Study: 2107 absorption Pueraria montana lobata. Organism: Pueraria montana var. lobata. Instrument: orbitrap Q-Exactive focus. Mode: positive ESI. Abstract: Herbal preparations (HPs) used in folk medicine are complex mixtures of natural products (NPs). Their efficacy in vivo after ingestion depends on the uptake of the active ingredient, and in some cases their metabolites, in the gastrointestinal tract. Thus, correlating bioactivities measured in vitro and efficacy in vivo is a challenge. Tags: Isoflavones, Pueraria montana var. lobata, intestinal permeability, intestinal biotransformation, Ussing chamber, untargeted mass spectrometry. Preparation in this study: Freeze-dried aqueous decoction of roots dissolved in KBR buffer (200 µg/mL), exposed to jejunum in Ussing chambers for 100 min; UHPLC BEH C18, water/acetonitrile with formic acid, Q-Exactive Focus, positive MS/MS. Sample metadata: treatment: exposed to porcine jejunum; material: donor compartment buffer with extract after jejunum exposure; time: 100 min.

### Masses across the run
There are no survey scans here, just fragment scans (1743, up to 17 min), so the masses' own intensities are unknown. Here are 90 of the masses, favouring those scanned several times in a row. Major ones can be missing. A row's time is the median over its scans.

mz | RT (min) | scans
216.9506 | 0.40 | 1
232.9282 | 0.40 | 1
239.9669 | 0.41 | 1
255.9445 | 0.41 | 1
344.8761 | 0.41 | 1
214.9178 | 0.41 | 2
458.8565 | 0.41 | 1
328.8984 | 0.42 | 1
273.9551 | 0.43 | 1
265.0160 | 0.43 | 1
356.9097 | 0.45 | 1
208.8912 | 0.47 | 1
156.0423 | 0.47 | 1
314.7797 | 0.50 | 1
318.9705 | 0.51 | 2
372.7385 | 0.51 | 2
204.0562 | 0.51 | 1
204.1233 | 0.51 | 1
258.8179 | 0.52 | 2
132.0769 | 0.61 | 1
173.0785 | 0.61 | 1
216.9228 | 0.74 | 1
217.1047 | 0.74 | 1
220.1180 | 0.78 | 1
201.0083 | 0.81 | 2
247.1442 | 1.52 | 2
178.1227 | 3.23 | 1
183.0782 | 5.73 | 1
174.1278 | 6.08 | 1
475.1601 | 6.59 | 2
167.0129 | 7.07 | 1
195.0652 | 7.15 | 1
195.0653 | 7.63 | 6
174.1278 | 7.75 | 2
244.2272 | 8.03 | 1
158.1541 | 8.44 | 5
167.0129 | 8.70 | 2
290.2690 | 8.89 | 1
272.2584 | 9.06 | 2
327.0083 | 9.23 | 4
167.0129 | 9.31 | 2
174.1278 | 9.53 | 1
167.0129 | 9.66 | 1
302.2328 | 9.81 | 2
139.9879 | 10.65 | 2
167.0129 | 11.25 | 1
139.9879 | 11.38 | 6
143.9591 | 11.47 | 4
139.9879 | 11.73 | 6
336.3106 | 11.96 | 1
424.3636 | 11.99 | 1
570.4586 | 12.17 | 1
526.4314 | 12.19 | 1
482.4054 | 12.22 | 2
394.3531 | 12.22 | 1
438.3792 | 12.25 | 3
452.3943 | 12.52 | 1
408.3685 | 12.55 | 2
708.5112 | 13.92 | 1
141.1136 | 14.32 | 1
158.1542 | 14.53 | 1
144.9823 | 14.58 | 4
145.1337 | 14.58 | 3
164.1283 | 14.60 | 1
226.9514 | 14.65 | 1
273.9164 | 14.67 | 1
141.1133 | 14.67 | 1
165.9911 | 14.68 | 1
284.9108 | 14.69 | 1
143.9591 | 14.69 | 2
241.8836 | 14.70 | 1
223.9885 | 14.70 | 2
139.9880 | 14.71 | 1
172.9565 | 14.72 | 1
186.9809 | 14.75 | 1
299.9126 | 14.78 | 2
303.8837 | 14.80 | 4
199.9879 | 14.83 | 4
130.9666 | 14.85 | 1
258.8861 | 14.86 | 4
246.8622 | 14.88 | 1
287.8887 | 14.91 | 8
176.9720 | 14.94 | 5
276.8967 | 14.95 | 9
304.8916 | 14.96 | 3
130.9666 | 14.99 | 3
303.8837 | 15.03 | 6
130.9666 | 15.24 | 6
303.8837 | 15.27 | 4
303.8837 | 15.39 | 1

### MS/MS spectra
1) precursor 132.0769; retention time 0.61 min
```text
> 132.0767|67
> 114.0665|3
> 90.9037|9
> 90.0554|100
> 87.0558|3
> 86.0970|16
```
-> Likely Creatine, CN(CC(=O)O)C(=N)N (C4H9N3O2, [M+H]+). (p = 0.88). Likely class: Carboxylic acids and derivatives.
Peaks: 132.0767: precursor; 90.0554: C3H8NO2+ (loss of CH2N2)
Structure candidates for C4H9N3O2 [M+H]+, most likely first: Creatine, CN(CC(=O)O)C(=N)N (88%); something else (12%)

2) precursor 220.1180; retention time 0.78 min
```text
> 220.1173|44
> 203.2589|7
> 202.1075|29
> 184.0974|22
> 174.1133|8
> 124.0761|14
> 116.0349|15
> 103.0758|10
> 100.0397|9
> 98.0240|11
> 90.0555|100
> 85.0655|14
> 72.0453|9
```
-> [M+H]+ of pantothenic acid (C9H17NO5); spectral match. CC(C)(CO)C(O)C(=O)NCCC(=O)O.
Peaks: 220.1173: precursor; 202.1075: C9H16NO4+ (loss of H2O); 184.0974: C9H14NO3+ (loss of 2 H2O); 174.1133: C8H16NO3+ (loss of CH2O2); 124.0761: C7H10NO+; 116.0349: C4H6NO3+ (piece *C(=O)NCCC(=O)O); 103.0758: C5H11O2+ (piece *C(O)C(C)(C)CO); 100.0397: C4H6NO2+; 98.0240: C4H4NO2+; 90.0555: C3H8NO2+; 85.0655: C5H9O+; 72.0453: C3H6NO+

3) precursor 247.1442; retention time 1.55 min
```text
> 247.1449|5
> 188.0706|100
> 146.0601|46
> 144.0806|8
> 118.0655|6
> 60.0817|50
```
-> Level 2: Hypaphorine | C14H18N2O2 | [M+H]+ | C[N+](C)(C)C(Cc1c[nH]c2ccccc12)C(=O)[O-]. Compound class: Organic acids and derivatives / Carboxylic acids and derivatives.
Peaks: 247.1449: precursor; 188.0706: C11H10NO2+ (loss of C3H9N); 146.0601: C9H8NO+; 144.0806: C10H10N+; 118.0655: C8H8N+ (piece *c1c[nH]c2ccccc12); 60.0817: C3H10N+ protonated trimethylamine

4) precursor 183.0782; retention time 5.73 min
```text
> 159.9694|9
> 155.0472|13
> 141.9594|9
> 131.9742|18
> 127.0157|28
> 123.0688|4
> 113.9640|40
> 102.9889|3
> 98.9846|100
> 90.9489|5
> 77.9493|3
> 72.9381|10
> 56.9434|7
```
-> Triethyl phosphate, CCOP(=O)(OCC)OCC; C6H15O4P, [M+H]+. No standard was run. (p = 0.96).
Peaks: 155.0472: C4H12O4P+ (loss of C2H4); 127.0157: C2H8O4P+ (loss of C4H8); 98.9846: H4O4P+ (loss of C6H12)
Structure candidates for C6H15O4P [M+H]+, most likely first: Triethyl phosphate, CCOP(=O)(OCC)OCC (96%); something else (4%)

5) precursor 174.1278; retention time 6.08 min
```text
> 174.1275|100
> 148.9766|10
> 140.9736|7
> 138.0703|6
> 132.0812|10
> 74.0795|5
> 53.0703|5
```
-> C12H16N+; most likely C12H15N as [M+H]+. No structure assigned.

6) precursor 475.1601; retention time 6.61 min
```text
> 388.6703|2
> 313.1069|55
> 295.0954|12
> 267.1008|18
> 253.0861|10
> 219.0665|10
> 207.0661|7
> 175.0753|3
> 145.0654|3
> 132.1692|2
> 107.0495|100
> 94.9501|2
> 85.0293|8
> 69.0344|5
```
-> Tentatively COc1ccc(C2=CC(=O)OC2Cc2ccc(O)cc2)c(OC2OC(CO)C(O)C(O)C2O)c1 or a related isomer (C24H26O10, [M+H]+). (p = 0.51).
Peaks: 313.1069: C18H17O5+; 253.0861: C16H13O3+; 207.0661: C11H11O4+; 107.0495: C7H7O+; 85.0293: C4H5O2+; 69.0344: C4H5O+
Structure candidates for C24H26O10 [M+H]+, most likely first: COc1ccc(C2=CC(=O)OC2Cc2ccc(O)cc2)c(OC2OC(CO)C(O)C(O)C2O)c1 (45%); COc1ccc(C2=CC(=O)OC2Cc2ccc(OC3OC(CO)C(O)C(O)C3O)cc2)c(O)c1 (8%); something else (47%)

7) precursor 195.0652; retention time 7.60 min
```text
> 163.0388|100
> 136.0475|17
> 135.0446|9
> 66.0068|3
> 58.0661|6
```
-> C10H11O4+; most likely C10H10O4 as [M+H]+. No structure assigned. (p = 0.98).
Peaks: 163.0388: C9H7O3+ (loss of CH4O); 135.0446: C8H7O2+ (loss of C2H4O2)

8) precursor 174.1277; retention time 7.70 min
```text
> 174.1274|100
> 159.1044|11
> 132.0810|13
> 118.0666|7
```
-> [M+H]+ of C12H15N; best candidate, uncertain: 2,2,4-Trimethyl-1,2-dihydroquinoline, CC1=CC(C)(C)Nc2ccccc21. (p = 0.66).
Peaks: 174.1274: precursor; 159.1044: C11H13N+•; 132.0810: C9H10N+ (loss of C3H6)
Structure candidates for C12H15N [M+H]+, most likely first: 2,2,4-Trimethyl-1,2-dihydroquinoline, CC1=CC(C)(C)Nc2ccccc21 (66%); something else (34%)

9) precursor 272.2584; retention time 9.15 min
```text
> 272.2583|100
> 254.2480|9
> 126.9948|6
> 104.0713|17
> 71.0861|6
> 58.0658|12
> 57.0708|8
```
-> Likely 2-(Dodecyldimethylammonio)acetate, CCCCCCCCCCCC[N+](C)(C)CC(=O)[O-] or a close isomer (C16H33NO2, [M+H]+). (p = 0.80). Likely class: Carboxylic acids and derivatives.
Peaks: 272.2583: precursor; 254.2480: C16H32NO+ (loss of H2O); 104.0713: C4H10NO2+; 71.0861: C5H11+; 58.0658: C3H8N+; 57.0708: C4H9+

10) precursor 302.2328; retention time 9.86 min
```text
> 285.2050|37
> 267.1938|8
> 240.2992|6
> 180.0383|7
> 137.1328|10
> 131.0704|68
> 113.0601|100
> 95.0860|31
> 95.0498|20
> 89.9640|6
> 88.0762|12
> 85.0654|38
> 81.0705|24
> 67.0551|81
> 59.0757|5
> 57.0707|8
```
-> C16H32NO4+; most likely C16H28O4 as [M+NH4]+. No structure assigned. (p = 0.94).
Peaks: 137.1328: C10H17+; 131.0704: C6H11O3+; 113.0601: C6H9O2+; 95.0860: C7H11+; 95.0498: C6H7O+; 85.0654: C5H9O+; 81.0705: C6H9+; 67.0551: C5H7+; 57.0707: C4H9+

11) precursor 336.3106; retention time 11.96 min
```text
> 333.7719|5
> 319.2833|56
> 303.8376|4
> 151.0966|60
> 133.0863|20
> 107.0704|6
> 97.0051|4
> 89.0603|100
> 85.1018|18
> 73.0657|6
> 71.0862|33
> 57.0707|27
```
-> Likely Triethylene Glycol Monododecyl Ether, CCCCCCCCCCCCOCCOCCOCCO or a close isomer (C18H38O4, [M+NH4]+). (p = 0.78). Likely class: Organooxygen compounds.
Peaks: 151.0966: C6H15O4+; 107.0704: C4H11O3+; 85.1018: C6H13+; 73.0657: C4H9O+; 71.0862: C5H11+; 57.0707: C4H9+

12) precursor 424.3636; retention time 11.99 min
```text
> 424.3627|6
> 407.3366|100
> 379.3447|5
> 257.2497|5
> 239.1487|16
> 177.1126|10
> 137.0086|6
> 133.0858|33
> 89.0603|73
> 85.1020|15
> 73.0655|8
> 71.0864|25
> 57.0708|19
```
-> Likely Laureth-5, CCCCCCCCCCCCOCCOCCOCCOCCOCCO or a close isomer (C22H46O6, [M+NH4]+). (p = 0.75). Likely class: Organooxygen compounds.
Peaks: 424.3627: precursor; 407.3366: C22H47O6+ (loss of NH3); 239.1487: C10H23O6+; 85.1020: C6H13+; 73.0655: C4H9O+; 71.0864: C5H11+; 57.0708: C4H9+

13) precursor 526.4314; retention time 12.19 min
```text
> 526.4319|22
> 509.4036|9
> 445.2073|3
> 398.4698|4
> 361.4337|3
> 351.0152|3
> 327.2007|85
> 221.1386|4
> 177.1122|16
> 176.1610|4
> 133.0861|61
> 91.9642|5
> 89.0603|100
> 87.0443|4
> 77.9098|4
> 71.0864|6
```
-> C27H60NO8+; most likely C27H56O8 as [M+NH4]+. No structure assigned. (p = 0.97). Likely class: Organooxygen compounds.
Peaks: 526.4319: precursor; 327.2007: C14H31O8+; 87.0443: C4H7O2+; 71.0864: C5H11+
Structure candidates for C27H56O8 [M+NH4]+, most likely first: CCCCCCCCCCCCCOCCOCCOCCOCCOCCOCCOCCO (19%); CCCCCCCCCCCC(C)OCCOCCOCCOCCOCCOCCOCCO (in silico) (10%); something else (71%)

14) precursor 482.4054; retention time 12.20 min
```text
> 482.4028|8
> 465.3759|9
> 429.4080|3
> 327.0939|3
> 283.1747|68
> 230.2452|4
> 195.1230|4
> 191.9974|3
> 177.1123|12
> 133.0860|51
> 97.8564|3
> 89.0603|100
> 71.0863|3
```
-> C25H56NO7+; most likely C25H52O7 as [M+NH4]+. No structure assigned. (p = 0.92). Likely class: Organooxygen compounds.
Peaks: 482.4028: precursor; 283.1747: C12H27O7+
Structure candidates for C25H52O7 [M+NH4]+, most likely first: CCCCCCCCCCCCCOCCOCCOCCOCCOCCOCCO (28%); CCCCCCCCCCCC(C)OCCOCCOCCOCCOCCOCCO (in silico) (6%); something else (66%)

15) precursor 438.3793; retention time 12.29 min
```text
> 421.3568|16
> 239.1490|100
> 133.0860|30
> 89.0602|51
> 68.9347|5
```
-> C23H52NO6+; most likely C23H48O6 as [M+NH4]+. No structure assigned. (p = 0.92). Likely class: Organooxygen compounds.
Peaks: 239.1490: C10H23O6+
Structure candidates for C23H48O6 [M+NH4]+, most likely first: 2-[2-[2-[2-(2-tridecoxyethoxy)ethoxy]ethoxy]ethoxy]ethanol, CCCCCCCCCCCCCOCCOCCOCCOCCOCCO (15%); CCCCCCCCCCCC(C)OCCOCCOCCOCCOCCO (in silico) (5%); something else (80%)

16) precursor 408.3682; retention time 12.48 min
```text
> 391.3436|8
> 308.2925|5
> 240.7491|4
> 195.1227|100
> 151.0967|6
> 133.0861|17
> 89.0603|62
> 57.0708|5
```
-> C22H50NO5+; most likely C22H46O5 as [M+NH4]+. No structure assigned. (p = 0.84).
Peaks: 195.1227: C8H19O5+; 151.0967: C6H15O4+; 57.0708: C4H9+
Structure candidates for C22H46O5 [M+NH4]+, most likely first: 2-[2-[2-(2-tetradecoxyethoxy)ethoxy]ethoxy]ethanol, CCCCCCCCCCCCCCOCCOCCOCCOCCO (30%); CCCCCCCCCCCCC(C)OCCOCCOCCOCCO (in silico) (3%); something else (67%)

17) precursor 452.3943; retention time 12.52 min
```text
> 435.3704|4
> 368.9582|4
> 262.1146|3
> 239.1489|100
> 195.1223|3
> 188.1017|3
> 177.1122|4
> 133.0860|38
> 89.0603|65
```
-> Likely CCCCCCCCCCCCCCOCCOCCOCCOCCOCCO or a close isomer (C24H50O6, [M+NH4]+). (p = 0.74). Likely class: Organooxygen compounds.
Peaks: 239.1489: C10H23O6+

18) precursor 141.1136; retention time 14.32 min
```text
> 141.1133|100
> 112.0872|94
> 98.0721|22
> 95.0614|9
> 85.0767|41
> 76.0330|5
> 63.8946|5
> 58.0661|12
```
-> Likely Methenamine, C1N2CN3CN1CN(C2)C3 (C6H12N4, [M+H]+). (p = 0.89). Likely class: Diazinanes.
Peaks: 141.1133: precursor; 112.0872: C5H10N3+ (loss of CH3N); 98.0721: C4H8N3+ (loss of C2H5N); 95.0614: C5H7N2+ (loss of CH6N2); 85.0767: C4H9N2+ (loss of C2H4N2); 58.0661: C3H8N+ (loss of C3H5N3)
Structure candidates for C6H12N4 [M+H]+, most likely first: Methenamine, C1N2CN3CN1CN(C2)C3 (89%); something else (11%)

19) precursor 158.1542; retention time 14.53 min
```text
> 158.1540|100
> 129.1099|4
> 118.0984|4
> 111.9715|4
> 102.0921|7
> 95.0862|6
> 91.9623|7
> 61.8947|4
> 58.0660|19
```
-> C9H20NO+; most likely C9H19NO as [M+H]+. No structure assigned. (p = 0.83).
Peaks: 158.1540: precursor; 102.0921: C5H12NO+ (loss of C4H8); 95.0862: C7H11+; 58.0660: C3H8N+
Structure candidates for C9H19NO [M+H]+, most likely first: 2,2,6,6-Tetramethyl-4-piperidinol, CC1(C)CC(O)CC(C)(C)N1 (42%); something else (58%)

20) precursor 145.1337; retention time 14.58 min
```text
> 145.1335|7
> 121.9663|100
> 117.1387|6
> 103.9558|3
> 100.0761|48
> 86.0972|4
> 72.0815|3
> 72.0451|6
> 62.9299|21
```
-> C7H17N2O+; most likely C7H16N2O as [M+H]+. No structure assigned. Some main peaks are unassigned, so the spectrum may be mixed.

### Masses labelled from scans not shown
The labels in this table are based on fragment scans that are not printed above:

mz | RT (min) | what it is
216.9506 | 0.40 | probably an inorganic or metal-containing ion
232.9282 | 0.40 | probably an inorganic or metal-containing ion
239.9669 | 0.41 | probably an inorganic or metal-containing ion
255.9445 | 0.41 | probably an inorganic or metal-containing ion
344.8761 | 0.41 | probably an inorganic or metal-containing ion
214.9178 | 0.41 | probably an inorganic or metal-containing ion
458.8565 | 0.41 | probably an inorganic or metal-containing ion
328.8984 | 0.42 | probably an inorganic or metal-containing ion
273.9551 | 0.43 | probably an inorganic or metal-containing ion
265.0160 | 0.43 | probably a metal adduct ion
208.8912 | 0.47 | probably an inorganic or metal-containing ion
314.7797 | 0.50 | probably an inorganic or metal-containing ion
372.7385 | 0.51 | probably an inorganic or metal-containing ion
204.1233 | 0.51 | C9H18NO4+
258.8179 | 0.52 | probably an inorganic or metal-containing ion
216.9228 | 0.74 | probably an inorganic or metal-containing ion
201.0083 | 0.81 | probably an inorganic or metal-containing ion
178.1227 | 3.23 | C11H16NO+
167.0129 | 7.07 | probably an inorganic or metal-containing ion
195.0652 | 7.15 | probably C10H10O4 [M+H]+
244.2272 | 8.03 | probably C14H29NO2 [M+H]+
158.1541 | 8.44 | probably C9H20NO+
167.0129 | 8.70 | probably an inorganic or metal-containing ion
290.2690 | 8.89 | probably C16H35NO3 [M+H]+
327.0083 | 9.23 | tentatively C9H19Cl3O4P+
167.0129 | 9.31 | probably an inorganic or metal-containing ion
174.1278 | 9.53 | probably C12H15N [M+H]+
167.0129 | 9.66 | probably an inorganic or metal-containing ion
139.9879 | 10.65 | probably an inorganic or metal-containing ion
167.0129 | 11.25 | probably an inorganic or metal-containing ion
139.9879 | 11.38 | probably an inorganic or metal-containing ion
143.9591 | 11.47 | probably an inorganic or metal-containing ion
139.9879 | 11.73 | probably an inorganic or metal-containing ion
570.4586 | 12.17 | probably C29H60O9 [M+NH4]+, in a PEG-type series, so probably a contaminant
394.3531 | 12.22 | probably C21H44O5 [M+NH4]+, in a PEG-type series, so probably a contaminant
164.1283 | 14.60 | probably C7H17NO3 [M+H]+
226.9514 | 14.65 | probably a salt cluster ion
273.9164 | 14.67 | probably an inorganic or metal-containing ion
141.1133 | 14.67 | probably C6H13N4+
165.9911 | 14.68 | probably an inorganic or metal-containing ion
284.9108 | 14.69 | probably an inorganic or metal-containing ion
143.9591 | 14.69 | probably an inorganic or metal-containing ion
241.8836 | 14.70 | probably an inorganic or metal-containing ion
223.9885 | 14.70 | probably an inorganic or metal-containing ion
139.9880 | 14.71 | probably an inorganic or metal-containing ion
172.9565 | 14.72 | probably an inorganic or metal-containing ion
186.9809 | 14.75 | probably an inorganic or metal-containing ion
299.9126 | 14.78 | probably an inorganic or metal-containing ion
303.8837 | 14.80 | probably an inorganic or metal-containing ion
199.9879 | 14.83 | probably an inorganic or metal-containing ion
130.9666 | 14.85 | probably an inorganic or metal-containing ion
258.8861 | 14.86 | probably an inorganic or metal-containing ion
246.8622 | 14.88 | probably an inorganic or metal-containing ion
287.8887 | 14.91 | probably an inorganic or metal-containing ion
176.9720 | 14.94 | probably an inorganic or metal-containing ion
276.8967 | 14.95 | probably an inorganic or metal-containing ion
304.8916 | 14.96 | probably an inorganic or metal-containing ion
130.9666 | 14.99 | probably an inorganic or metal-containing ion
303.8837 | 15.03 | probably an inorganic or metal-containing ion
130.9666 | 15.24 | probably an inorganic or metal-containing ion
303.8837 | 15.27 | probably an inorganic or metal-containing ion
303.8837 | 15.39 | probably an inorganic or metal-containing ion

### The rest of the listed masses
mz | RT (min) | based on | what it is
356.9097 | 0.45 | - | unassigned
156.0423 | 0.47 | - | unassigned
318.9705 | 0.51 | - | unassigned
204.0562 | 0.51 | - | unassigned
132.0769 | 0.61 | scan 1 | likely Creatine, C4H9N3O2 [M+H]+
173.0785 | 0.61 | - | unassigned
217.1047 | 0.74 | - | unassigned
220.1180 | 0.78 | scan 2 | putatively pantothenic acid, C9H17NO5 [M+H]+
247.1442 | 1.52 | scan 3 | putatively Hypaphorine, C14H18N2O2 [M+H]+
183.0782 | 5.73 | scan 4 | Triethyl phosphate, C6H15O4P [M+H]+, usually a lab contaminant
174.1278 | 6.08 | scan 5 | probably C12H15N [M+H]+
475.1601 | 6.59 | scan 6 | tentatively COc1ccc(C2=CC(=O)OC2Cc2ccc(O)cc2)c(OC2OC(CO)C(O)C(O)C2O)c1 or an isomer, C24H26O10 [M+H]+
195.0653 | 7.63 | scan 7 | probably C10H10O4 [M+H]+
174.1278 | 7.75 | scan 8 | tentatively 2,2,4-Trimethyl-1,2-dihydroquinoline, C12H15N [M+H]+, usually a lab contaminant
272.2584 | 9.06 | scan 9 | likely 2-(Dodecyldimethylammonio)acetate or an isomer, C16H33NO2 [M+H]+, usually a lab contaminant
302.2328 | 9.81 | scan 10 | probably C16H28O4 [M+NH4]+
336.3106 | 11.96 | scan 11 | likely Triethylene Glycol Monododecyl Ether or an isomer, C18H38O4 [M+NH4]+, usually a lab contaminant
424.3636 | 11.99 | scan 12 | likely Laureth-5 or an isomer, C22H46O6 [M+NH4]+, usually a lab contaminant
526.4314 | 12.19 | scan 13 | probably C27H56O8 [M+NH4]+, in a PEG-type series, so probably a contaminant
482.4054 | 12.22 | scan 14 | probably C25H52O7 [M+NH4]+, in a PEG-type series, so probably a contaminant
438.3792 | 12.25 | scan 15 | probably C23H48O6 [M+NH4]+, in a PEG-type series, so probably a contaminant
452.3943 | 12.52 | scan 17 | likely CCCCCCCCCCCCCCOCCOCCOCCOCCOCCO or an isomer, C24H50O6 [M+NH4]+, usually a lab contaminant
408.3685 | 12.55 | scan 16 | probably C22H46O5 [M+NH4]+
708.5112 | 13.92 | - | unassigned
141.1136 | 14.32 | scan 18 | likely Methenamine, C6H12N4 [M+H]+, usually a lab contaminant
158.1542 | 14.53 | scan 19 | probably C9H19NO [M+H]+
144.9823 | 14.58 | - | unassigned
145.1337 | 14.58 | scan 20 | probably C7H16N2O [M+H]+ (the spectrum may be mixed)

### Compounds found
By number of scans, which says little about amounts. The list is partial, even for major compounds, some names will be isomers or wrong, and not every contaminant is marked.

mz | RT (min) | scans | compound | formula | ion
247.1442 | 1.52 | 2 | putatively Hypaphorine | C14H18N2O2 | [M+H]+
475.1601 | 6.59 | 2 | tentatively COc1ccc(C2=CC(=O)OC2Cc2ccc(O)cc2)c(OC2OC(CO)C(O)C(O)C2O)c1 or an isomer | C24H26O10 | [M+H]+
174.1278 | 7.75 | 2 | tentatively 2,2,4-Trimethyl-1,2-dihydroquinoline, usually a lab contaminant | C12H15N | [M+H]+
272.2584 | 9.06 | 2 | likely 2-(Dodecyldimethylammonio)acetate or an isomer, usually a lab contaminant | C16H33NO2 | [M+H]+
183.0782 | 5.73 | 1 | Triethyl phosphate, usually a lab contaminant | C6H15O4P | [M+H]+
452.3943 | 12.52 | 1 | likely CCCCCCCCCCCCCCOCCOCCOCCOCCOCCO or an isomer, usually a lab contaminant | C24H50O6 | [M+NH4]+
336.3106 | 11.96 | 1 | likely Triethylene Glycol Monododecyl Ether or an isomer, usually a lab contaminant | C18H38O4 | [M+NH4]+
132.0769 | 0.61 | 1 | likely Creatine | C4H9N3O2 | [M+H]+
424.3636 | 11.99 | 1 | likely Laureth-5 or an isomer, usually a lab contaminant | C22H46O6 | [M+NH4]+
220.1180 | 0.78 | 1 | putatively pantothenic acid | C9H17NO5 | [M+H]+
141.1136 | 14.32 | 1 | likely Methenamine, usually a lab contaminant | C6H12N4 | [M+H]+